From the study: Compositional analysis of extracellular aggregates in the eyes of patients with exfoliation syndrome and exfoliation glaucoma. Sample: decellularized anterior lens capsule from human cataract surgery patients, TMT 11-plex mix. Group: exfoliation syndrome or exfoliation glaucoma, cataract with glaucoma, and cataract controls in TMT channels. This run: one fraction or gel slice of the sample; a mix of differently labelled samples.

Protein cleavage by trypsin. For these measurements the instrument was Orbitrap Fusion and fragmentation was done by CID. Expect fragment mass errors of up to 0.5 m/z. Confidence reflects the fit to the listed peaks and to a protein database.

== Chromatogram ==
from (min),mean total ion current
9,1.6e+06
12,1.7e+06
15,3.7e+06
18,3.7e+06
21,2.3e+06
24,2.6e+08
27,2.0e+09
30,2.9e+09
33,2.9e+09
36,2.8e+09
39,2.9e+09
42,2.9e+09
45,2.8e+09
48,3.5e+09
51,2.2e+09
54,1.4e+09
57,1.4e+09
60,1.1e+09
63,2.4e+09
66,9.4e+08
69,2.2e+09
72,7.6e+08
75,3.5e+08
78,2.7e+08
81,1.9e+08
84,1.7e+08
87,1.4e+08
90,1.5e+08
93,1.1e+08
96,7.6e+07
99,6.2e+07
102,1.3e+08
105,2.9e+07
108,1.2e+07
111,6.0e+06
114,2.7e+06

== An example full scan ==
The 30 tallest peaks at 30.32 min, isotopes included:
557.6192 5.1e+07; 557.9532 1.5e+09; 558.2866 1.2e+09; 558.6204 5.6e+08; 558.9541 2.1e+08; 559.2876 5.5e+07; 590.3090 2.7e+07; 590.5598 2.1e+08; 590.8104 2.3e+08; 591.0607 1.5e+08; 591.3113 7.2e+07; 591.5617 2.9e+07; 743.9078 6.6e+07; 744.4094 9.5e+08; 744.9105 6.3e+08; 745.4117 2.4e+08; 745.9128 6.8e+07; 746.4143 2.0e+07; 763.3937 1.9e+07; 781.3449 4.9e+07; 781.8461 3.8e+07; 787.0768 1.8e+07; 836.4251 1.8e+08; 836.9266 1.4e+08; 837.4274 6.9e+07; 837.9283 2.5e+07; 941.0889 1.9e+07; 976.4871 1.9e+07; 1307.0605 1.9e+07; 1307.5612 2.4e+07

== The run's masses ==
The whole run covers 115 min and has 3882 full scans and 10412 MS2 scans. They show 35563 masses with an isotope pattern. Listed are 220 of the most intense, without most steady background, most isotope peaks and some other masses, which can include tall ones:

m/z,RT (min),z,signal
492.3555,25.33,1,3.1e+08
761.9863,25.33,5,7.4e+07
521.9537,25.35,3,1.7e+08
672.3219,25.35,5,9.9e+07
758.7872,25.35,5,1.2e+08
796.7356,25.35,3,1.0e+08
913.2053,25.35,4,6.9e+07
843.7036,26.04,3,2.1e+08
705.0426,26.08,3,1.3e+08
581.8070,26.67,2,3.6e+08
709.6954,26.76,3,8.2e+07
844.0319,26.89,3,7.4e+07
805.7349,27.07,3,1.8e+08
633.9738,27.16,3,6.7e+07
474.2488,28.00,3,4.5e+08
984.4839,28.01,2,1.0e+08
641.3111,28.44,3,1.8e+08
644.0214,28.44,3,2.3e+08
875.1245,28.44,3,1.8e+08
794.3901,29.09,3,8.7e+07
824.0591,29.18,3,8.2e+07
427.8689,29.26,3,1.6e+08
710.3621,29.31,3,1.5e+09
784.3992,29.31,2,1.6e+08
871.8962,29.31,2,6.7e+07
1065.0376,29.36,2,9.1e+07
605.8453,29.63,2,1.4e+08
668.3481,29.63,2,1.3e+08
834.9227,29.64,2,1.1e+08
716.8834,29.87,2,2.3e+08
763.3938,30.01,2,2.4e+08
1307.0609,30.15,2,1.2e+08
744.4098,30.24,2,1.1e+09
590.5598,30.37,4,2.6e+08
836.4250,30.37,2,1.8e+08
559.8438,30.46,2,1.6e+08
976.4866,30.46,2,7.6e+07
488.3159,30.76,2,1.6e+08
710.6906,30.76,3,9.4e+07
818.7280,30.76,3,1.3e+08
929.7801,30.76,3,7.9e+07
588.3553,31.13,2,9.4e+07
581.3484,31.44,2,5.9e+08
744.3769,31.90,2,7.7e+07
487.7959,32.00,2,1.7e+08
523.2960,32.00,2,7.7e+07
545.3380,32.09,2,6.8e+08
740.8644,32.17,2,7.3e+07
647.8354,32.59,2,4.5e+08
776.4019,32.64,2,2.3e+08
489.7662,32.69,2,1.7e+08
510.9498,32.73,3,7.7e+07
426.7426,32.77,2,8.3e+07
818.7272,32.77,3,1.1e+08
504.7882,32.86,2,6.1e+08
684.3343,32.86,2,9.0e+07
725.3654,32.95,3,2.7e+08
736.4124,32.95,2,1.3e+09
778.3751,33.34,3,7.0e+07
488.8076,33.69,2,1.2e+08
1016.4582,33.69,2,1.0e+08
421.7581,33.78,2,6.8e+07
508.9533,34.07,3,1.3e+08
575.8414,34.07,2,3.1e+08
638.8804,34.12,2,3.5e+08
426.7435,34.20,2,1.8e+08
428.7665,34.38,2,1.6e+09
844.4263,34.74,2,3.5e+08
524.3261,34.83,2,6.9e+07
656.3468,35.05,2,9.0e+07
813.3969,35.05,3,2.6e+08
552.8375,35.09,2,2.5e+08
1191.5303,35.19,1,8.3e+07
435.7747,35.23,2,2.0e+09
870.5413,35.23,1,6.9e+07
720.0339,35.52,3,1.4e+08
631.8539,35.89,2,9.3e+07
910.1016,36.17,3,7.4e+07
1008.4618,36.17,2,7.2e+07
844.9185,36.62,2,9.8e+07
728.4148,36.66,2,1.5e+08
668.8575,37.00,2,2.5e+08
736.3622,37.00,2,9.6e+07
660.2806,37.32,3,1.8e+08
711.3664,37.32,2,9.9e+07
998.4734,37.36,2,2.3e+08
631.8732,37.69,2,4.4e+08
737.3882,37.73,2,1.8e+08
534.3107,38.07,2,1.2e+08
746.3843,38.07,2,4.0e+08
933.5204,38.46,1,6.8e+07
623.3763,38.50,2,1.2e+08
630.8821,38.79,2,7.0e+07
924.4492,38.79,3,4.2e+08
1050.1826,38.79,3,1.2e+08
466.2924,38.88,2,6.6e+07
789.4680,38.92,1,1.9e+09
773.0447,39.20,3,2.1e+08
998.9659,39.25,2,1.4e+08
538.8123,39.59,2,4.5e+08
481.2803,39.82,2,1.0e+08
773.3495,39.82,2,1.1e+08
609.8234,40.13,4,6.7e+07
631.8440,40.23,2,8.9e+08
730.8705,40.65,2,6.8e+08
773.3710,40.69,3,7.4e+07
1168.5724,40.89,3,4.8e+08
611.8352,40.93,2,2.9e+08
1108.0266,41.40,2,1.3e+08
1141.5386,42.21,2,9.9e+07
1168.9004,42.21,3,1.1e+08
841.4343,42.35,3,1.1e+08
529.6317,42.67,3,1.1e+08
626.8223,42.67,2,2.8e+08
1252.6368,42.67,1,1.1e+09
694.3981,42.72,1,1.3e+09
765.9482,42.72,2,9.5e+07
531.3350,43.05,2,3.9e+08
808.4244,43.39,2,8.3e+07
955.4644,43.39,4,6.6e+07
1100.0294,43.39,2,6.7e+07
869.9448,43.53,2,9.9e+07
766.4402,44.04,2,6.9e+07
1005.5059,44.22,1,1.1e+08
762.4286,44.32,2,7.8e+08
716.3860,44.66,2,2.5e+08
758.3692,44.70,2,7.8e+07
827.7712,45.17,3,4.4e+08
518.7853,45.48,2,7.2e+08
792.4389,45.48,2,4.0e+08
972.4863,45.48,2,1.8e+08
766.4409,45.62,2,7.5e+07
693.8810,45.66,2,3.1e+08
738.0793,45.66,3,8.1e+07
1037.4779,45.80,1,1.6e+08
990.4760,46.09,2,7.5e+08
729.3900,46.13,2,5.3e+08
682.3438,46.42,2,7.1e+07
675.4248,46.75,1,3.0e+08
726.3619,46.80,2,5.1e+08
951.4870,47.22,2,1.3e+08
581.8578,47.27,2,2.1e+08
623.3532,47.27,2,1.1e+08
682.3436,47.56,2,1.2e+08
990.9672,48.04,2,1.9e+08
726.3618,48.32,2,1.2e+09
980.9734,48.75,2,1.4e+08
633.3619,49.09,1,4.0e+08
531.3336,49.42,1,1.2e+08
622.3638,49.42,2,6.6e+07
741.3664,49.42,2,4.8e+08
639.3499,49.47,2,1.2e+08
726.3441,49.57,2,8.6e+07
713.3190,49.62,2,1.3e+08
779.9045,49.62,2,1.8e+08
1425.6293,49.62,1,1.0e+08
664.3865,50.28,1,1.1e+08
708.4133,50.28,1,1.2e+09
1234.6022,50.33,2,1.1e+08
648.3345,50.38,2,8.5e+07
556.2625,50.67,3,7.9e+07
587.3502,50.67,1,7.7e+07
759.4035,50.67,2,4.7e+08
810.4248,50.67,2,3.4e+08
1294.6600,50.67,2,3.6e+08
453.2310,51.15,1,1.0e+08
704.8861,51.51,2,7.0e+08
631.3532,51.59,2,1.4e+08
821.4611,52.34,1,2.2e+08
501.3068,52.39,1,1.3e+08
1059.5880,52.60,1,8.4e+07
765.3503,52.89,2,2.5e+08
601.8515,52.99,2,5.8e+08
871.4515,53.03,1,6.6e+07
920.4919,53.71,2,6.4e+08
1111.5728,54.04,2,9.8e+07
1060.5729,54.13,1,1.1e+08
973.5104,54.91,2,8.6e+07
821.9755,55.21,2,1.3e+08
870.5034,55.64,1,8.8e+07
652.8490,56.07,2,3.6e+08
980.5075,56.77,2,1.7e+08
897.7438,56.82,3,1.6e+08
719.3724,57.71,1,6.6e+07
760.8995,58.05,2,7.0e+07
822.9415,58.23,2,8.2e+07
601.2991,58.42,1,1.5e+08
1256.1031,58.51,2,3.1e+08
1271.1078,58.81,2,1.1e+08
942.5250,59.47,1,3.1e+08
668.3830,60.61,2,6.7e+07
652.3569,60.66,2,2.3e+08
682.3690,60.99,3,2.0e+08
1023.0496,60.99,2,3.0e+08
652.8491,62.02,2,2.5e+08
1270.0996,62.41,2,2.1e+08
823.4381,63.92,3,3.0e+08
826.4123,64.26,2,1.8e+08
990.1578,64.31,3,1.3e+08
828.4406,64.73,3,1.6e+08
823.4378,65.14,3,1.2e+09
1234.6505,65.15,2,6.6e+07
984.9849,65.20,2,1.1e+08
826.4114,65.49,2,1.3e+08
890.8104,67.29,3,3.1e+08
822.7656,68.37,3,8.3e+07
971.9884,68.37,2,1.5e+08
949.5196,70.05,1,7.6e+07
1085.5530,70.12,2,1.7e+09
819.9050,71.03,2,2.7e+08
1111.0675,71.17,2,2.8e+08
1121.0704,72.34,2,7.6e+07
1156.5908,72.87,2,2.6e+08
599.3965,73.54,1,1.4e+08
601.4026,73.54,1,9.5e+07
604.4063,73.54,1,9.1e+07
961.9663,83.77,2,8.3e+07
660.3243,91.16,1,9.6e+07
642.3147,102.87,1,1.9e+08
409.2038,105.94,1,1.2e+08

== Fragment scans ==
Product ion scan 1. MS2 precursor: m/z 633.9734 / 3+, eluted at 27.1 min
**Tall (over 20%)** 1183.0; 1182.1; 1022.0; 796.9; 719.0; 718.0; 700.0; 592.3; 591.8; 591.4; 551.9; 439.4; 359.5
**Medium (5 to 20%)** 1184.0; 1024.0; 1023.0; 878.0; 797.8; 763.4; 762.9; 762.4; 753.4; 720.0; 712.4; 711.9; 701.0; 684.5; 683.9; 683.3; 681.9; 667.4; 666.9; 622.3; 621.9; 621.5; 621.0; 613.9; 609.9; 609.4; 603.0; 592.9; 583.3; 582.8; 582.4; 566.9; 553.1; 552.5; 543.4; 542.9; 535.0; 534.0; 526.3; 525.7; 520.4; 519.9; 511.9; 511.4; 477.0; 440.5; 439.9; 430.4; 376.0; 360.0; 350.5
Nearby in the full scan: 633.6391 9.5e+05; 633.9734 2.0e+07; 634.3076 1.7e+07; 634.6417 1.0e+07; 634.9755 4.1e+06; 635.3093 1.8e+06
Peak annotations: y5++ (359.5); y1 (376.0); y6++ (439.4); y2 (477.0); b9++ (511.4); y3 (534.0); y3 iso1 (535.0); y8-H2O++ (542.9); y8++ (551.9); b5 (566.9); b10-H2O++ (582.4); b10++ (591.4); y4-H2O (603.0); y9++ (609.4); y4 (621.0); y10++ (666.9); b6 (681.9); b12++ (683.3); y5-H2O (700.0); y5-H2O iso1 (701.0); b13++ (711.9); y5 (718.0); y5 iso1 (719.0); b14++ (762.9); b7 (796.9); b7 iso1 (797.8); y6 (878.0); b9 (1022.0); b9 iso1 (1023.0); b10 (1182.1); b10 iso1 (1183.0)
ID: HSQTIDDPQC[+57.0215]PSGTK[+229.1629], very high
From: Collagen alpha-1(IV) chain (COL4A1, P02462)

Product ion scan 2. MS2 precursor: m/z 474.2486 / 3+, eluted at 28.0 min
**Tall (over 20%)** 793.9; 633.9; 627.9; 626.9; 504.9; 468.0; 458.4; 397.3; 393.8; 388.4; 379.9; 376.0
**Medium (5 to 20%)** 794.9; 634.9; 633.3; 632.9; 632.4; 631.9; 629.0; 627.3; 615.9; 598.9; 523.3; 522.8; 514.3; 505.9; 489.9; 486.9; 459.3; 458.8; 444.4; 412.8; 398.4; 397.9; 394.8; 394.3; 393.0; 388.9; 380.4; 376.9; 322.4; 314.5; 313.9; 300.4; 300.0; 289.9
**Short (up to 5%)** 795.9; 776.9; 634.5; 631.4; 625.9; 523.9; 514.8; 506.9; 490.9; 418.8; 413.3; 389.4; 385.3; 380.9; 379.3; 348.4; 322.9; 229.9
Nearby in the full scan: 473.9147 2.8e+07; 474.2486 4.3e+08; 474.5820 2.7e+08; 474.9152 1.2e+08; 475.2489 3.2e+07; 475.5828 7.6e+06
Peak annotations: b3++ (313.9); y1 (376.0); y1 iso1 (376.9); y4-H2O++ (388.4); b1 (393.0); b4++ (393.8); y4++ (397.3); b5++ (458.4); precursor-H2O+++ (468.0); b2 (489.9); b2 iso1 (490.9); y2 (504.9); y2 iso1 (505.9); b6++ (522.8); a3 (598.9); b3 (626.9); y3 (633.9); y4 (793.9); y4 iso1 (794.9)
ID: [+229.1629]-YPHC[+57.0215]EEK[+229.1629], very high
From: C-X-C motif chemokine 14 (CXCL14, O95715)

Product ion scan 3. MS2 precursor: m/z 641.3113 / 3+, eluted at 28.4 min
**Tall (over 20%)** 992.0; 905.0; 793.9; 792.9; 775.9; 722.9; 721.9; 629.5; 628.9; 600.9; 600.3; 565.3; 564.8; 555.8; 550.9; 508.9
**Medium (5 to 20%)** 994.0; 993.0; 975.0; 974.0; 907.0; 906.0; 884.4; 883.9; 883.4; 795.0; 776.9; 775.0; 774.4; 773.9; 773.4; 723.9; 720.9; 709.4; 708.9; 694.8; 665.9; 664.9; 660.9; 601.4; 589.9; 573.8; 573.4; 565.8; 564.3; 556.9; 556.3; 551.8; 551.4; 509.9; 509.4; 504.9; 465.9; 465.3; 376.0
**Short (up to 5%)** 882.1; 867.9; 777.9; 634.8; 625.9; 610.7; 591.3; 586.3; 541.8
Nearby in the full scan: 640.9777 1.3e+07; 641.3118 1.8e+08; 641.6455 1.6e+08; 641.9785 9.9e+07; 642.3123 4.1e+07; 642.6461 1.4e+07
Peak annotations: y1 (376.0); y6++ (465.3); y2 (504.9); y7++ (508.9); b8-H2O++ (555.8); b8++ (564.8); y8++ (573.4); b3 (589.9); b9++ (600.3); b10++ (628.9); b4 (660.9); y3 (664.9); b11++ (708.9); y4 (721.9); y4 iso1 (722.9); b12++ (773.4); b5 (775.9); b5 iso1 (776.9); y5 (792.9); y5 iso1 (793.9); b6 (905.0); b6 iso1 (906.0); b7-H2O (974.0); b7-H2O iso1 (975.0); b7 (992.0); b7 iso1 (993.0)
ID: [+229.1629]-TC[+57.0215]VADESHAGC[+57.0215]EK[+229.1629], very high
From: Albumin (ALB, P02769, Bos taurus), a common contaminant

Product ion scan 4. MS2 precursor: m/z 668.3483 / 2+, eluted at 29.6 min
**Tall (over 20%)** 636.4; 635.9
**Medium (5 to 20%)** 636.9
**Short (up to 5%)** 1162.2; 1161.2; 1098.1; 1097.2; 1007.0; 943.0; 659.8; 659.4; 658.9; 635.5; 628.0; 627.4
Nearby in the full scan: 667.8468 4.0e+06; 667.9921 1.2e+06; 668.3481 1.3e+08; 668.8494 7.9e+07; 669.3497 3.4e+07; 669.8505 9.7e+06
Peak annotations: precursor-H2O++ (659.4)
ID: [+229.1629]-VTM[+15.9949]QNLNDR, high
From: Keratin, type I cytoskeletal 10 (KRT10, P13645) (or a close relative), a common contaminant

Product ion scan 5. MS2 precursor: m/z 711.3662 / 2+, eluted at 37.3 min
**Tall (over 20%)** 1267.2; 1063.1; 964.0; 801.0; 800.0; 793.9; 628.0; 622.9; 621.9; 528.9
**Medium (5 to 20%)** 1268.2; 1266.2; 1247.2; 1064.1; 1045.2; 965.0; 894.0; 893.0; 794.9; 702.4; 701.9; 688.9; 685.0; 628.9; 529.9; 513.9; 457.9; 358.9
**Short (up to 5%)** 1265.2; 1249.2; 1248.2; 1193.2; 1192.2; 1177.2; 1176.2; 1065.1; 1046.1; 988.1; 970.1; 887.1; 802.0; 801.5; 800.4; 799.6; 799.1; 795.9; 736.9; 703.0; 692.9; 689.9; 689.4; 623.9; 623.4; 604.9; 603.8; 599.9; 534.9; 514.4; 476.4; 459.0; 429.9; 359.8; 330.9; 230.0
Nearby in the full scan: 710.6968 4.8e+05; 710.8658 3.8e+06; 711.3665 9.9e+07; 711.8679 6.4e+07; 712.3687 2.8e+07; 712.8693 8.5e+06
Peak annotations: a1 (330.9); b1 (358.9); a2 (429.9); b2 (457.9); b2 iso1 (459.0); b3 (528.9); b3 iso1 (529.9); y5 (534.9); y6-H2O (603.8); y6-NH3 (604.9); y6 (621.9); y6 iso1 (622.9); b4 (628.0); b4 iso1 (628.9); b5 (685.0); precursor-H2O++ (701.9); y7 (736.9); y8 (793.9); y8 iso1 (794.9); b6 (800.0); b7 (887.1); y9 (893.0); y9 iso1 (894.0); y10 (964.0); y10 iso1 (965.0); b8-H2O (970.1); b8 (988.1); y11 (1063.1); y11 iso1 (1064.1); b10 (1176.2); b10 iso1 (1177.2); b11 (1247.2); b11 iso1 (1248.2)
ID: [+229.1629]-EVAVGDSTGMAR, very high
From: Lysyl oxidase homolog 1 (LOXL1, Q08397)

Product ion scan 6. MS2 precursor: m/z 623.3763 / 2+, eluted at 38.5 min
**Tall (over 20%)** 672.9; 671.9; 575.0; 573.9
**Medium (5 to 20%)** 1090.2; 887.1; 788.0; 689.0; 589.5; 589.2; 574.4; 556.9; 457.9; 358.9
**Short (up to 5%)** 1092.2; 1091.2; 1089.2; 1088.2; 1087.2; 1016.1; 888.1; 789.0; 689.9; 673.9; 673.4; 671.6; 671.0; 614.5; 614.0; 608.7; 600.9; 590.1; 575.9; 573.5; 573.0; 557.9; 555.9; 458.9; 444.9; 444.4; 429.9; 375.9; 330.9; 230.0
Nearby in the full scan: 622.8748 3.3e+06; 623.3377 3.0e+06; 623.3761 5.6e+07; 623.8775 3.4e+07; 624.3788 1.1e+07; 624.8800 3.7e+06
Peak annotations: y1 (375.9); b2 (457.9); b3 (556.9); b3 iso1 (557.9); y3 (573.9); precursor-H2O++ (614.0); y4-H2O (671.0); b4 (671.9); b4 iso1 (672.9); y4 (689.0); y4 iso1 (689.9); y5 (788.0); y5 iso1 (789.0); y6 (887.1); y6 iso1 (888.1)
ID: [+229.1629]-EVVDPTK[+229.1629], high
From: Alpha-2-HS-glycoprotein (AHSG, P12763, Bos taurus), a common contaminant

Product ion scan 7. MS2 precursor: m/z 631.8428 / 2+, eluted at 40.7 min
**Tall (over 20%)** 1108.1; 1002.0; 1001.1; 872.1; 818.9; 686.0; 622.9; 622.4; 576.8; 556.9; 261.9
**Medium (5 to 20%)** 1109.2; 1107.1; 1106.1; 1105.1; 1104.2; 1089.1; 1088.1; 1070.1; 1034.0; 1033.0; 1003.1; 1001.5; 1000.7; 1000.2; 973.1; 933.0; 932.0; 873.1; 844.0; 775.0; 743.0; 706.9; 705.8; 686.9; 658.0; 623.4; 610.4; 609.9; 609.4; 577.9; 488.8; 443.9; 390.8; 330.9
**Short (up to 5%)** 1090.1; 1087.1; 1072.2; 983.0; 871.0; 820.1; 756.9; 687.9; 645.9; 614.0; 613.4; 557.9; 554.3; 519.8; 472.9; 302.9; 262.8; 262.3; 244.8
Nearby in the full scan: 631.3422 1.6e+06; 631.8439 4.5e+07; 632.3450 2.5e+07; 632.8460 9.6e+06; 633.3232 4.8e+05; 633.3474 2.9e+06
Peak annotations: y2 (261.9); a1 (302.9); b1 (330.9); y3 (390.8); b2 (443.9); y4 (519.8); b3 (556.9); b3 iso1 (557.9); y5 (576.8); y5 iso1 (577.9); precursor-H2O++ (622.4); b4 (686.0); b4 iso1 (686.9); y6 (705.8); y6 iso1 (706.9); b5 (743.0); y7 (818.9); b6 (872.1); b6 iso1 (873.1); y8 (932.0); y8 iso1 (933.0); a7 (973.1); b7-H2O (983.0); b7 (1001.1); b8-H2O (1070.1); b8 (1088.1); b8 iso1 (1089.1)
ID: [+229.1629]-TLLEGEESR, very high
From: Keratin, type II cytoskeletal 1 (KRT1, P04264) (or a close relative), a common contaminant

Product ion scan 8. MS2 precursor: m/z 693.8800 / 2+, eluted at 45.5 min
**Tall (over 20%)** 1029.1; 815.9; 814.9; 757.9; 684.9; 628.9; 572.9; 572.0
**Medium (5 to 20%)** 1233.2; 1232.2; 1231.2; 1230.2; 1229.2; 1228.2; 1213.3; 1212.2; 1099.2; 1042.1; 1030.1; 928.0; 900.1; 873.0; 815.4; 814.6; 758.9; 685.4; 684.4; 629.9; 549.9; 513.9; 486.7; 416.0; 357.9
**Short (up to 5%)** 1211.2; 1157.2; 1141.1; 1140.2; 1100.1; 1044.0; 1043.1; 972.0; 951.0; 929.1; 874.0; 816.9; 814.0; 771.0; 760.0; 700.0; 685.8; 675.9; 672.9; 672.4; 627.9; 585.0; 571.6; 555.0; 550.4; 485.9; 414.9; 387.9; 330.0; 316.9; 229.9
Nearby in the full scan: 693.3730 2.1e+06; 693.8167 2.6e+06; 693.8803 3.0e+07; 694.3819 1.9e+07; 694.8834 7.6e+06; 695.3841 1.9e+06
Peak annotations: a1 (330.0); b1 (357.9); b2 (414.9); a3 (485.9); b3 (513.9); y5-NH3 (555.0); y5 (572.0); y5 iso1 (572.9); b4 (628.9); b4 iso1 (629.9); precursor-H2O++ (684.4); precursor-NH3++ (685.4); b5 (700.0); y7 (757.9); y7 iso1 (758.9); b6 (814.9); y8 (873.0); y8 iso1 (874.0); a7 (900.1); b7 (928.0); b7 iso1 (929.1); y9 (972.0); y10 (1029.1); y10 iso1 (1030.1); b8 (1042.1); b8 iso1 (1043.1); b9 (1099.2); b9 iso1 (1100.1); b10 (1212.2); b10 iso1 (1213.3)
ID: [+229.1629]-QGVDADINGLR, very high
From: Keratin, type I cytoskeletal 9 (KRT9, P35527) (or a close relative), a common contaminant

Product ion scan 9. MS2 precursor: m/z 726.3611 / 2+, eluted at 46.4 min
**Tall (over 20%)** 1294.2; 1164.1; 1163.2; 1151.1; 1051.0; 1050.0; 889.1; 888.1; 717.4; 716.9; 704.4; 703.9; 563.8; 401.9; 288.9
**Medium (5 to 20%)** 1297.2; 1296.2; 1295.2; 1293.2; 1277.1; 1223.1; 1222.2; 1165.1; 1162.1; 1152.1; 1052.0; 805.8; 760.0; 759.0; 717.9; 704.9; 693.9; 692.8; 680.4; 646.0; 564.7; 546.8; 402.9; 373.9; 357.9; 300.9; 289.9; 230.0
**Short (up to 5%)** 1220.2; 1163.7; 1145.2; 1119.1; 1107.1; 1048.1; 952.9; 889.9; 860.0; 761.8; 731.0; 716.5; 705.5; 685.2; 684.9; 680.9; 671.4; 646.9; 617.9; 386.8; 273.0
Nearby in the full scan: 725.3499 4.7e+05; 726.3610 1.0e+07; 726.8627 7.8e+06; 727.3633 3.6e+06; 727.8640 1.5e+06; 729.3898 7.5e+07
Peak annotations: a1 (273.0); y3 (288.9); b1 (300.9); a2 (373.9); y4-NH3 (386.8); b2 (401.9); b2 iso1 (402.9); y5-NH3 (546.8); y5 (563.8); y5 iso1 (564.7); a4 (617.9); b4 (646.0); b4 iso1 (646.9); y6 (692.8); precursor-H2O++ (716.9); a5 (731.0); b5 (759.0); b5 iso1 (760.0); y7 (805.8); b6 (888.1); b6 iso1 (889.1); y8 (952.9); b7 (1048.1); y9 (1050.0); y9 iso1 (1051.0); b8-H2O (1145.2); y10 (1151.1); y10 iso1 (1152.1); b8 (1163.2); b9 (1220.2); b10 (1277.1)
ID: [+229.1629]-ATPFIEC[+57.0215]N[+0.9840]GGR, high
From: Collagen alpha-2(IV) chain (COL4A2, P08572)

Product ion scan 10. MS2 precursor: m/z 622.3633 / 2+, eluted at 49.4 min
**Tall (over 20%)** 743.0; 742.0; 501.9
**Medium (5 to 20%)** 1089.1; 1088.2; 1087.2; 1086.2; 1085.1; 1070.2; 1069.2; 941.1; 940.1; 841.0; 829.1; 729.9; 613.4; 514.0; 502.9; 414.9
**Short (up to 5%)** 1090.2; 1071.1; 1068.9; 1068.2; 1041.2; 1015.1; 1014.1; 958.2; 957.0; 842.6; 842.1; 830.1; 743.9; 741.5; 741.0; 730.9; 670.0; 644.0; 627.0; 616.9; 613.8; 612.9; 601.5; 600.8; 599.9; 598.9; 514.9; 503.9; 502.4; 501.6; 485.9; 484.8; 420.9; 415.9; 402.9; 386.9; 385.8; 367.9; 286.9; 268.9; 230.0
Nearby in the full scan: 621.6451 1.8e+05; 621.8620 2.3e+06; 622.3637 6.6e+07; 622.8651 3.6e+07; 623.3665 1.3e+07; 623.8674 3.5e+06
Peak annotations: b1 (286.9); b2 (414.9); b2 iso1 (415.9); a3 (485.9); y4 (501.9); b3 (514.0); b3 iso1 (514.9); y5-NH3 (599.9); precursor-H2O++ (612.9); b4 (627.0); y6 (729.9); y6 iso1 (730.9); b5 (742.0); b5 iso1 (743.0); y7 (829.1); y7 iso1 (830.1); b6 (841.0); b6 iso1 (842.1); b7 or y8-NH3 (940.1); y8 (957.0); y8 iso1 (958.2); b8 (1069.2); b8 iso1 (1070.2)
ID: [+229.1629]-GQVLDVVER, very high
From: Laminin subunit beta-2 (LAMB2, P55268)

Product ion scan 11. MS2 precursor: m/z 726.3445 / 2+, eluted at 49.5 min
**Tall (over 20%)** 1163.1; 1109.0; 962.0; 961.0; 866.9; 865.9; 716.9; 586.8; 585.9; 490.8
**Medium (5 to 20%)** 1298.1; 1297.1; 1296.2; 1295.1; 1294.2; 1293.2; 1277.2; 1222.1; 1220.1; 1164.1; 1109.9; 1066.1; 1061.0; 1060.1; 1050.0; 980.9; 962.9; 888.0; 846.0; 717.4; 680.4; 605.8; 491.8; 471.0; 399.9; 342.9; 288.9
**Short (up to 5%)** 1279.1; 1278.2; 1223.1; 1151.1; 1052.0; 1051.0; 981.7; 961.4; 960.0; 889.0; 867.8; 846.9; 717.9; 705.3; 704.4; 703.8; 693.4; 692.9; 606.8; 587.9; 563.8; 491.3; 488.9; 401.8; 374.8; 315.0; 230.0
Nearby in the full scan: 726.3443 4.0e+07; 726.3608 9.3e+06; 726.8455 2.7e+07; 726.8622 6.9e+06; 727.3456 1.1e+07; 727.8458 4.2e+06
Peak annotations: a1 (315.0); b1 (342.9); y3-NH3 (374.8); b2 (399.9); b3 (471.0); y4 (490.8); b4 (585.9); b4 iso1 (586.8); y5 (605.8); y5 iso1 (606.8); b6 (846.0); b6 iso1 (846.9); y7 (865.9); y7 iso1 (866.9); b7 (961.0); y8 (980.9); y8 iso1 (981.7); b8 (1060.1); b8 iso1 (1061.0); y10 (1109.0); y10 iso1 (1109.9); b9 (1220.1); b10 (1277.2); b10 iso1 (1278.2)
ID: [+229.1629]-LGADMEDVC[+57.0215]GR, very high
From: Apolipoprotein E (APOE, P02649)

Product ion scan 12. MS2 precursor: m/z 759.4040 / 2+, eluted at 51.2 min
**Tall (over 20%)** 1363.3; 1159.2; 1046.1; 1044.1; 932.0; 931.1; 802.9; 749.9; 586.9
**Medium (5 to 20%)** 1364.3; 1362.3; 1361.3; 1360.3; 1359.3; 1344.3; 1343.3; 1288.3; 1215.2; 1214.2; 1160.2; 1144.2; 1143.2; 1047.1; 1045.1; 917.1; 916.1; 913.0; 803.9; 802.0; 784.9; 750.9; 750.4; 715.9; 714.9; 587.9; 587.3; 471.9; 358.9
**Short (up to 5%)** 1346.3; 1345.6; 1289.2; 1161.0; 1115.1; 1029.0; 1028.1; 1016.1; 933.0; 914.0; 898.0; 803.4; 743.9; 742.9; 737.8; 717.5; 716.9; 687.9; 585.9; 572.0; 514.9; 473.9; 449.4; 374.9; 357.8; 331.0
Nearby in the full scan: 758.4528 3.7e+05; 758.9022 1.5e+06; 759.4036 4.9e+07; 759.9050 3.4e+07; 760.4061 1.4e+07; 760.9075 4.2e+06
Peak annotations: b1 (358.9); y3 (374.9); b2 (471.9); y4 (473.9); b3 (586.9); a4 (687.9); y6 (714.9); b4 (715.9); b4 iso1 (716.9); precursor-H2O++ (749.9); y7 (802.0); b5 (802.9); y8-H2O (913.0); b6 (916.1); b6 iso1 (917.1); y8 (931.1); y8 iso1 (932.0); a7 (1016.1); y9-H2O (1028.1); b7 (1044.1); b7 iso1 (1045.1); y9 (1046.1); y9 iso1 (1047.1); b8 (1143.2); b8 iso1 (1144.2); y10 (1159.2); y10 iso1 (1160.2); b9 (1214.2); b9 iso1 (1215.2); b10 (1343.3); b10 iso1 (1344.3)
ID: [+229.1629]-ELDESLQVAER, very high
From: Clusterin (CLU, P10909)

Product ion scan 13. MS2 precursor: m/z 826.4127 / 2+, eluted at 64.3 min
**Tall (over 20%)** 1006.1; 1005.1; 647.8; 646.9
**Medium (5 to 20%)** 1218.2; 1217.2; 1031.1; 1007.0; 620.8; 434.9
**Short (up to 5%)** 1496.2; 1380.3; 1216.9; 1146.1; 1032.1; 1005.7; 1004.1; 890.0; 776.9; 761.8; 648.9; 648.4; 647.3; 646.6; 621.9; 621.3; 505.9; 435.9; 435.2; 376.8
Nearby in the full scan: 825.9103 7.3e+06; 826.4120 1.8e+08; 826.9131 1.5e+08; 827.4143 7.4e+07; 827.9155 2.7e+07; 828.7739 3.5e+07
Peak annotations: b1 (376.8); y3 (434.9); b2 (505.9); b3 (620.8); y5 (646.9); b5 (776.9); b6 (890.0); b7 (1005.1); y9 (1031.1); y9 iso1 (1032.1); b9 (1217.2); b9 iso1 (1218.2); b10 (1380.3)
ID: [+229.1629]-FEDGVLDPDYPR, high
From: Vitronectin (VTN, P04004)

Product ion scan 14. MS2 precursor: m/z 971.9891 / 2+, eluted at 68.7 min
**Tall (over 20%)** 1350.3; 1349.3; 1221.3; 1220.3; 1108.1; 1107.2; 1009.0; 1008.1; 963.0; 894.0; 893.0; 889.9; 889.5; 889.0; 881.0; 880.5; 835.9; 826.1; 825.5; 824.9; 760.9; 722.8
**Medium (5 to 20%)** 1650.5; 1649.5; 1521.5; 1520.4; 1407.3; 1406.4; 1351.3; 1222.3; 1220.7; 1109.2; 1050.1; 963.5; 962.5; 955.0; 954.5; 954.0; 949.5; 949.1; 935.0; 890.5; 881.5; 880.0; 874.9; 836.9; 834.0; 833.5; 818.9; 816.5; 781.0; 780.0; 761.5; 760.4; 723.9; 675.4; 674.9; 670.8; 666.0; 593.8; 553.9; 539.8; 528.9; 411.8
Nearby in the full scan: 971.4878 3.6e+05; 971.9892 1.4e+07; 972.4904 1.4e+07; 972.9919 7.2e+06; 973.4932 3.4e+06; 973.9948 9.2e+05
Peak annotations: b3 (528.9); b8++ (553.9); y5 (593.8); b4 (666.0); y6 (722.8); y6 iso1 (723.9); b5 (780.0); b5 iso1 (781.0); y7-NH3 (818.9); b13++ (825.5); y7 (835.9); y7 iso1 (836.9); b14++ (889.0); b6 (893.0); b6 iso1 (894.0); y8 (935.0); precursor-H2O++ (962.5); b7 (1008.1); b7 iso1 (1009.0); y9 (1050.1); b8 (1107.2); b8 iso1 (1108.1); b9 (1220.3); b10 (1349.3); b10 iso1 (1350.3); b11 (1406.4); b11 iso1 (1407.3); b12 (1520.4); b12 iso1 (1521.5); b13 (1649.5); b13 iso1 (1650.5)
ID: [+229.1629]-LGEHNIDVLEGNEQF, very high
From: Trypsin (P00761, Sus scrofa), a common contaminant

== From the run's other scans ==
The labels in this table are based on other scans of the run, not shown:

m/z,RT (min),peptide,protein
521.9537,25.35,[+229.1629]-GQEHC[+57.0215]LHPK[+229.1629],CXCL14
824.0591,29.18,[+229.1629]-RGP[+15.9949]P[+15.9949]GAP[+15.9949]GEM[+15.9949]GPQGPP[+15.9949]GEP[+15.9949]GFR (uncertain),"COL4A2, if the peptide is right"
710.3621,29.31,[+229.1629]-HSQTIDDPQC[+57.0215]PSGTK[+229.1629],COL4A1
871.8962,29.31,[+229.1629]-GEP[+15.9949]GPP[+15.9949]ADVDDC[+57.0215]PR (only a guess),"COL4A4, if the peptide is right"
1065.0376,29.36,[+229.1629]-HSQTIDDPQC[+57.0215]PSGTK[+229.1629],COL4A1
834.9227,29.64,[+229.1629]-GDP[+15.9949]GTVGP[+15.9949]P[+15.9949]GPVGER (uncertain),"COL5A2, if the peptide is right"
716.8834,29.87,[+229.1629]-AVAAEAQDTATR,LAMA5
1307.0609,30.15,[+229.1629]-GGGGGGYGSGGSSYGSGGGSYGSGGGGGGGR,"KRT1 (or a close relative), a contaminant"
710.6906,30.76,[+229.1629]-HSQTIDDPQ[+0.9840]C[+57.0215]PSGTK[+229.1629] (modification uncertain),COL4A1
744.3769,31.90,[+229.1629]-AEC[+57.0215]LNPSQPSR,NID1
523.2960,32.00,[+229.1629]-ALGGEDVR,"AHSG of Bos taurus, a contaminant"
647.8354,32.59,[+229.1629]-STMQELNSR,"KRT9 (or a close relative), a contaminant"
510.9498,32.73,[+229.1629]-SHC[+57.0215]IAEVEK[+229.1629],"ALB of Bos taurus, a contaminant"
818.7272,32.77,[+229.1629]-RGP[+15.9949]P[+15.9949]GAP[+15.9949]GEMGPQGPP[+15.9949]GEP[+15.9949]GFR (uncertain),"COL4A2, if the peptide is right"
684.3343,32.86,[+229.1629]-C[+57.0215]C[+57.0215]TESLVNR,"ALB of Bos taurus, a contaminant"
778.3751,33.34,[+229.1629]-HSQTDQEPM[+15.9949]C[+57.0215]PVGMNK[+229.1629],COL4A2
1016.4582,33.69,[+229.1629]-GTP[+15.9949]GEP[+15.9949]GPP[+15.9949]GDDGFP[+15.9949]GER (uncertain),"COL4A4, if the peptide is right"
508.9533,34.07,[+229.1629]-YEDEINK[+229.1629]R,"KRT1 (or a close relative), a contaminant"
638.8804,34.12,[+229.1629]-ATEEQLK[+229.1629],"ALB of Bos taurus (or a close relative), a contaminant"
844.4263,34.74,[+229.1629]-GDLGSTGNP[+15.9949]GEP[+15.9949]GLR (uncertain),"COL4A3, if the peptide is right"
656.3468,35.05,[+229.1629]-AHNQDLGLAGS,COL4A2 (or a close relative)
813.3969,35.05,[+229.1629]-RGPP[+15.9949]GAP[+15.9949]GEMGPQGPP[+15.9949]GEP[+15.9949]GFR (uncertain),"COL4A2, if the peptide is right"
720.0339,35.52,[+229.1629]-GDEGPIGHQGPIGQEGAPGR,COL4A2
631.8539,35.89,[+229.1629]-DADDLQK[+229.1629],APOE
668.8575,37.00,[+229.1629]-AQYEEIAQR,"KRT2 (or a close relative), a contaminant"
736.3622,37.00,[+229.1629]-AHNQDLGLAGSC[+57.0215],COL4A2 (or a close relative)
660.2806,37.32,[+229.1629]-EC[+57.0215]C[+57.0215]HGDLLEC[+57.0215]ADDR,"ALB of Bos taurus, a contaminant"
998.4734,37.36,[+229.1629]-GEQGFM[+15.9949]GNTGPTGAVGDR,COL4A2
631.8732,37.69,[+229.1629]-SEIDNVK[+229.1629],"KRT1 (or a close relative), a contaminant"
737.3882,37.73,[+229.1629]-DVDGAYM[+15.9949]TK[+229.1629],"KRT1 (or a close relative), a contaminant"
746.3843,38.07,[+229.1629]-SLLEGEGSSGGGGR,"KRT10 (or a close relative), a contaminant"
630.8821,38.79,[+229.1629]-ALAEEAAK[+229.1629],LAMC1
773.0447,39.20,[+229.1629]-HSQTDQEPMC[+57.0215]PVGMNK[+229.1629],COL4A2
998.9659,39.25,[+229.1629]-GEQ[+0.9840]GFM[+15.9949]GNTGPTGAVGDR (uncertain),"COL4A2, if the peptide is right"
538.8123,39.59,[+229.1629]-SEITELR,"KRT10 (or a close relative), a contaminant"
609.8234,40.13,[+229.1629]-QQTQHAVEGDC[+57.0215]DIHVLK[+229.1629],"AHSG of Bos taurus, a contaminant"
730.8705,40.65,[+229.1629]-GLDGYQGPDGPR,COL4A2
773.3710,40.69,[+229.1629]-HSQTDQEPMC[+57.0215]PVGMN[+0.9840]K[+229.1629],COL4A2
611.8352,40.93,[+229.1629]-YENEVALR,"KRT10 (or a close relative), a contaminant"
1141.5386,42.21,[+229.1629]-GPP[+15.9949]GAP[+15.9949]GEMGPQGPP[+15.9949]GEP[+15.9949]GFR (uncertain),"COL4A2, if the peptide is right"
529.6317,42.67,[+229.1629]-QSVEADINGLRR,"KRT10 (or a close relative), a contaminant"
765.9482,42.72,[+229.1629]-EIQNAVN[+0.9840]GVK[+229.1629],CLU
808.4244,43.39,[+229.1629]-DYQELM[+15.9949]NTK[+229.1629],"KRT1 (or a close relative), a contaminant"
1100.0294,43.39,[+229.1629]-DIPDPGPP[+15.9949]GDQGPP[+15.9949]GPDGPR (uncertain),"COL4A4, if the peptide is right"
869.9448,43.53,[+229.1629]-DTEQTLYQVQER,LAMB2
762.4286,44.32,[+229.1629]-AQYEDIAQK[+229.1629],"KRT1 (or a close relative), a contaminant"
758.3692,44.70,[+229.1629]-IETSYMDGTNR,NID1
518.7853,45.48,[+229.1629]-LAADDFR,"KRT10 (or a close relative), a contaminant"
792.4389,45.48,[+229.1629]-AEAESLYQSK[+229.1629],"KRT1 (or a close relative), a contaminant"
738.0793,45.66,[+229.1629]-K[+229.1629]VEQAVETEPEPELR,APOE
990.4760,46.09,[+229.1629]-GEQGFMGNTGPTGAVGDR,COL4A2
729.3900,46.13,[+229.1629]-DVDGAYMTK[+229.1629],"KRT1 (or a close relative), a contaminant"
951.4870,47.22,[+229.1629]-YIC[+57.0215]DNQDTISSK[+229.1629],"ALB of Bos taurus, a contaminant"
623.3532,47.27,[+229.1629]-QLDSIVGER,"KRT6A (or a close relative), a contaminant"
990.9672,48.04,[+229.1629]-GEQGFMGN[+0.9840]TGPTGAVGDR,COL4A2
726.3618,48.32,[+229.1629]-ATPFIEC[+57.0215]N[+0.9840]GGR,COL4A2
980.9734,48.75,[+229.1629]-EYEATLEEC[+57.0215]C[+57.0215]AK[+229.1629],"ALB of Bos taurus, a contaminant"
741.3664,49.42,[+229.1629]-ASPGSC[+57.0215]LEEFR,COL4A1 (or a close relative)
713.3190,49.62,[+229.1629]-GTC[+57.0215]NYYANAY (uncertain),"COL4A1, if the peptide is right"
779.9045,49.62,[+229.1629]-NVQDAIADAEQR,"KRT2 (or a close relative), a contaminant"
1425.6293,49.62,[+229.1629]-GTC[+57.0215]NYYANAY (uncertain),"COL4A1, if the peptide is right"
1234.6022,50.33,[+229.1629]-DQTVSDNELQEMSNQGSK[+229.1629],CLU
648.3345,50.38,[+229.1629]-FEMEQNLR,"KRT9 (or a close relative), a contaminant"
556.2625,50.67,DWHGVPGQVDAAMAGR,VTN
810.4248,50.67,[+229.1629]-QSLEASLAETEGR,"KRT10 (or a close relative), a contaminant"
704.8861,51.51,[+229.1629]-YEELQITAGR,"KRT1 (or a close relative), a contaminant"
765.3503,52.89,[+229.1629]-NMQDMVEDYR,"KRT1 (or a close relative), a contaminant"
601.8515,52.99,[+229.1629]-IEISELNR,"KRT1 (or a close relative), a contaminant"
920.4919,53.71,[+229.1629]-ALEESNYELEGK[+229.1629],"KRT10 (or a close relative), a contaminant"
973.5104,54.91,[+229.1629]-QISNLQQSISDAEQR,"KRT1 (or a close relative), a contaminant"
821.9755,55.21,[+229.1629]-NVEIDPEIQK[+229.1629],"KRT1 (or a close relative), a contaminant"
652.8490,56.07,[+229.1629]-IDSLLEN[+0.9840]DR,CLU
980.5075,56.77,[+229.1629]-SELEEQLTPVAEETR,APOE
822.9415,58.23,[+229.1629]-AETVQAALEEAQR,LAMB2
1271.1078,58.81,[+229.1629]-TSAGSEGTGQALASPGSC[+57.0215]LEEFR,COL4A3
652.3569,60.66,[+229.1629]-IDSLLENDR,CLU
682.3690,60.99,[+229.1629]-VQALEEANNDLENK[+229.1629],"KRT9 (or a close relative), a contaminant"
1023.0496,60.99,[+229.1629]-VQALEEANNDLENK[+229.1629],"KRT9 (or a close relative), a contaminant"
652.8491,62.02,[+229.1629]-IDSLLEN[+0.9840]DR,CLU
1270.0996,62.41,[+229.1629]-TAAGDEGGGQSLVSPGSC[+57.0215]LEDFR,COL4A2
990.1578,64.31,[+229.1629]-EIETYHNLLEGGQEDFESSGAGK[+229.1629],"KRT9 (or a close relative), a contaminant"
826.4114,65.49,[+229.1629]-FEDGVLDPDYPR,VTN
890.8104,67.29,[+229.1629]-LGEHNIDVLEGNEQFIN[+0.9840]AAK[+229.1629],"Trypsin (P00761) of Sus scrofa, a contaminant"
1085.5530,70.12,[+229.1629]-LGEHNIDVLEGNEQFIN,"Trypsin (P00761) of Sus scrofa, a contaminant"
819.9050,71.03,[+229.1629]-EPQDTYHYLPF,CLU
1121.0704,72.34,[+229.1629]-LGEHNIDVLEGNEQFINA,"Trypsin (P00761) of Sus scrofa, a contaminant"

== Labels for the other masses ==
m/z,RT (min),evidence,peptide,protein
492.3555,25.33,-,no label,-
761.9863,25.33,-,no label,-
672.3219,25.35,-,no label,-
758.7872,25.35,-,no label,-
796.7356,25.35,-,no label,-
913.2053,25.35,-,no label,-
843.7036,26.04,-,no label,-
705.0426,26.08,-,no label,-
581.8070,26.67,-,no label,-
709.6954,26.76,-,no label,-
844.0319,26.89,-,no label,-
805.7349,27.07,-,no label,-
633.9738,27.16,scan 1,HSQTIDDPQC[+57.0215]PSGTK[+229.1629],COL4A1
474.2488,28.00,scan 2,[+229.1629]-YPHC[+57.0215]EEK[+229.1629],CXCL14
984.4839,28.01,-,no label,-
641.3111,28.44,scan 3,[+229.1629]-TC[+57.0215]VADESHAGC[+57.0215]EK[+229.1629],"ALB of Bos taurus, a contaminant"
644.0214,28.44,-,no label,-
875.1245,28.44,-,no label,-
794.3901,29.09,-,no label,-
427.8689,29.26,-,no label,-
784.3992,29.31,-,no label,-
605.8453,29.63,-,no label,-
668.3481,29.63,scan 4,[+229.1629]-VTM[+15.9949]QNLNDR,"KRT10 (or a close relative), a contaminant"
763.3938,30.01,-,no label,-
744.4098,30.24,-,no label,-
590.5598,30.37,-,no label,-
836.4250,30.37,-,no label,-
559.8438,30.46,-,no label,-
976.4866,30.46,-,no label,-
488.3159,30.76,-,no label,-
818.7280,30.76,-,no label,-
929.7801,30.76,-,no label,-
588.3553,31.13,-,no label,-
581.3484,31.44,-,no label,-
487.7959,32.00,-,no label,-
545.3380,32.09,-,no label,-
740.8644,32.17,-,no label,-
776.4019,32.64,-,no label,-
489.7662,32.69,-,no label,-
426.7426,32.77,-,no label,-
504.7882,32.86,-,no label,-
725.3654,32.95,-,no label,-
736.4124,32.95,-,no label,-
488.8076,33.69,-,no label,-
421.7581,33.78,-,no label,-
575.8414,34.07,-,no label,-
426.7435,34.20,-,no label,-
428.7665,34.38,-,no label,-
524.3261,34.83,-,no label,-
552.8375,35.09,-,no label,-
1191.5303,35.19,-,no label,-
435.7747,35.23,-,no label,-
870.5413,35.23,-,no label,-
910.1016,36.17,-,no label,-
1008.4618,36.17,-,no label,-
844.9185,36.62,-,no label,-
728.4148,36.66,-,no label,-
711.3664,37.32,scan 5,[+229.1629]-EVAVGDSTGMAR,LOXL1
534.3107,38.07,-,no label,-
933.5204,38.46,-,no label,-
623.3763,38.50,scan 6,[+229.1629]-EVVDPTK[+229.1629],"AHSG of Bos taurus, a contaminant"
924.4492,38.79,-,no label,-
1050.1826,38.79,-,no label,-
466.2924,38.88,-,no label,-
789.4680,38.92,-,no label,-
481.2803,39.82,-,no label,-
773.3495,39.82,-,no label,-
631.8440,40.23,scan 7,[+229.1629]-TLLEGEESR,"KRT1 (or a close relative), a contaminant"
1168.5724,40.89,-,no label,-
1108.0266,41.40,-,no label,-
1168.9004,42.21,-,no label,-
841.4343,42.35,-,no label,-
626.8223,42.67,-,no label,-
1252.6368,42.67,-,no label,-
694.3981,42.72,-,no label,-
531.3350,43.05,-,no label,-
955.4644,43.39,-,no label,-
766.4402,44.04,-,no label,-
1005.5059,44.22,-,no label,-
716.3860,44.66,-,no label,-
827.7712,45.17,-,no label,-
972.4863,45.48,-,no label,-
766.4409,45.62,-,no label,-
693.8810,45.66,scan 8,[+229.1629]-QGVDADINGLR,"KRT9 (or a close relative), a contaminant"
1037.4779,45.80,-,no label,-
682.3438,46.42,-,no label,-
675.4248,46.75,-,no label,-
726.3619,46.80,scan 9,[+229.1629]-ATPFIEC[+57.0215]N[+0.9840]GGR,COL4A2
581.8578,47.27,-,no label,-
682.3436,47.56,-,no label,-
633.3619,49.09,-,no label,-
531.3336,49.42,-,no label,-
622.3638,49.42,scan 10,[+229.1629]-GQVLDVVER,LAMB2
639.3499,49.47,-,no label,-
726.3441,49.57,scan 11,[+229.1629]-LGADMEDVC[+57.0215]GR,APOE
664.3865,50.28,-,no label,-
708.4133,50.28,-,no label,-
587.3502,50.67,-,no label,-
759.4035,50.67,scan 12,[+229.1629]-ELDESLQVAER,CLU
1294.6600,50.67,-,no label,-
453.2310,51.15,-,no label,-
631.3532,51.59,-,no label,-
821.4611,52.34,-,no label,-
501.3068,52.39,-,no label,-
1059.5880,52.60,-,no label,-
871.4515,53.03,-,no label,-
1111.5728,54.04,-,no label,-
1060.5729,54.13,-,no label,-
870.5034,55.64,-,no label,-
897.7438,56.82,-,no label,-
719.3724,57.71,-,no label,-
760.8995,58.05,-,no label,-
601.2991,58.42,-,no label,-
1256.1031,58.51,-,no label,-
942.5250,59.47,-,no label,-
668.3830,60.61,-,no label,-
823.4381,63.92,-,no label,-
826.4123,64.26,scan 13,[+229.1629]-FEDGVLDPDYPR,VTN
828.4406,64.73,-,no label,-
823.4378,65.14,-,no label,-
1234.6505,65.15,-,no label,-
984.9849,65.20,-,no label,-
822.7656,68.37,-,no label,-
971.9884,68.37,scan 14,[+229.1629]-LGEHNIDVLEGNEQF,"Trypsin (P00761) of Sus scrofa, a contaminant"
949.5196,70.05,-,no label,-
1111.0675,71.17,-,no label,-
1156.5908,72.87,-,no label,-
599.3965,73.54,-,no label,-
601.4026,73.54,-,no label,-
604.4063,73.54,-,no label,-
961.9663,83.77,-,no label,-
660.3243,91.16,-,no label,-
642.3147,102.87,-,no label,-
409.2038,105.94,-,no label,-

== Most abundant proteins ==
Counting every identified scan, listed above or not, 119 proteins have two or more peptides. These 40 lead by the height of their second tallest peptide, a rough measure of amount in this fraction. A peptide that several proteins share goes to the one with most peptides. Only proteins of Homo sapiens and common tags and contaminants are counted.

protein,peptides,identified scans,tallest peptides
"Collagen alpha-1(IV) chain (COL4A1, P02462)",23,45,1.5e+09 1.5e+09 4.8e+08
"Keratin, type II cytoskeletal 1 (KRT1, P04264), a common contaminant",24,60,8.9e+08 7.8e+08 7.0e+08
"Collagen alpha-2(IV) chain (COL4A2, P08572)",34,118,1.2e+09 7.5e+08 6.8e+08
"Keratin, type I cytoskeletal 10 (KRT10, P13645), a common contaminant",27,60,7.2e+08 6.4e+08 4.5e+08
"Clusterin (CLU, P10909)",26,124,4.7e+08 3.6e+08 2.7e+08
"Trypsin (P00761, Sus scrofa), a common contaminant",11,49,1.7e+09 3.1e+08 1.5e+08
"Keratin, type I cytoskeletal 9 (KRT9, P35527), a common contaminant",20,38,4.5e+08 3.1e+08 3.0e+08
"Keratin, type II cytoskeletal 2 epidermal (KRT2, P35908), a common contaminant",19,31,2.6e+08 2.5e+08 1.8e+08
"Albumin (ALB, P02769, Bos taurus), a common contaminant",21,37,3.5e+08 1.8e+08 1.8e+08
"Vitronectin (VTN, P04004)",9,25,3.1e+08 1.8e+08 7.9e+07
"C-X-C motif chemokine 14 (CXCL14, O95715)",2,12,4.5e+08 1.7e+08
"Apolipoprotein E (APOE, P02649)",16,30,1.7e+08 1.3e+08 1.2e+08
"Collagen alpha-3(IV) chain (COL4A3, Q01955)",11,13,3.5e+08 1.1e+08 2.8e+07
"Collagen alpha-4(IV) chain (COL4A4, P53420)",23,47,1.3e+08 1.0e+08 6.7e+07
"Keratin, type I cytoskeletal 14 (KRT14, P02533), a common contaminant",10,21,1.4e+08 9.5e+07 6.2e+07
"Laminin subunit beta-2 (LAMB2, P55268)",28,33,9.9e+07 8.2e+07 6.6e+07
"Nidogen-1 (NID1, P14543)",18,28,7.8e+07 7.7e+07 6.2e+07
"Alpha-2-HS-glycoprotein (AHSG, P12763, Bos taurus), a common contaminant",7,7,1.2e+08 7.7e+07 6.7e+07
"Laminin subunit alpha-5 (LAMA5, O15230)",38,71,2.3e+08 6.2e+07 5.5e+07
"Laminin subunit gamma-1 (LAMC1, P11047)",30,54,7.0e+07 6.2e+07 5.7e+07
"Annexin A2 (ANXA2, P07355)",9,12,6.1e+07 5.2e+07 5.0e+07
"Keratin, type II cytoskeletal 5 (KRT5, P13647), a common contaminant",6,6,6.4e+07 5.0e+07 3.3e+07
"Collagen alpha-2(V) chain (COL5A2, P05997)",13,17,1.1e+08 4.5e+07 2.3e+07
"Collagen alpha-1(V) chain (COL5A1, P20908)",10,15,5.7e+07 4.3e+07 2.7e+07
"Metalloproteinase inhibitor 3 (TIMP3, P35625)",10,18,6.0e+07 4.2e+07 2.8e+07
"Carbohydrate sulfotransferase 14 (CHST14, Q8NCH0)",5,12,3.9e+07 3.5e+07 1.4e+07
"Basement membrane-specific heparan sulfate proteoglycan core protein (HSPG2, P98160)",34,54,3.5e+07 3.4e+07 3.3e+07
"Secreted frizzled-related protein 2 (SFRP2, Q96HF1)",3,3,4.1e+07 2.5e+07 5.9e+06
"Keratin, type II cytoskeletal 6A (KRT6A, P02538) (or a close relative), a common contaminant",9,12,1.1e+08 2.0e+07 1.8e+07
"Keratin, type I cytoskeletal 16 (KRT16, P08779), a common contaminant",8,10,2.6e+07 2.0e+07 1.7e+07
"Papilin (PAPLN, O95428)",17,30,6.2e+07 1.8e+07 1.5e+07
"Fibrillin-1 (FBN1, P35555)",33,43,2.9e+07 1.7e+07 1.5e+07
"Dermcidin (DCD, P81605), a common contaminant",4,5,2.1e+07 1.7e+07 3.2e+06
"Annexin A1 (ANXA1, P04083)",4,5,1.9e+07 1.4e+07 1.4e+07
"Fructose-bisphosphate aldolase A (ALDOA, P04075)",4,4,1.4e+07 1.2e+07 1.1e+07
"C-type lectin domain family 18 member A (CLEC18A, A5D8T8) (or a close relative)",4,16,1.8e+07 1.1e+07 7.8e+06
"Serine protease 56 (PRSS56, P0CW18)",6,15,1.8e+07 1.1e+07 1.6e+06
"Vimentin (VIM, P08670)",8,8,1.2e+07 1.1e+07 9.1e+06
"Albumin (ALB, P02768)",5,5,1.8e+07 1.1e+07 8.5e+06
"Serine protease HTRA1 (HTRA1, Q92743)",5,5,1.2e+07 1.1e+07 5.1e+06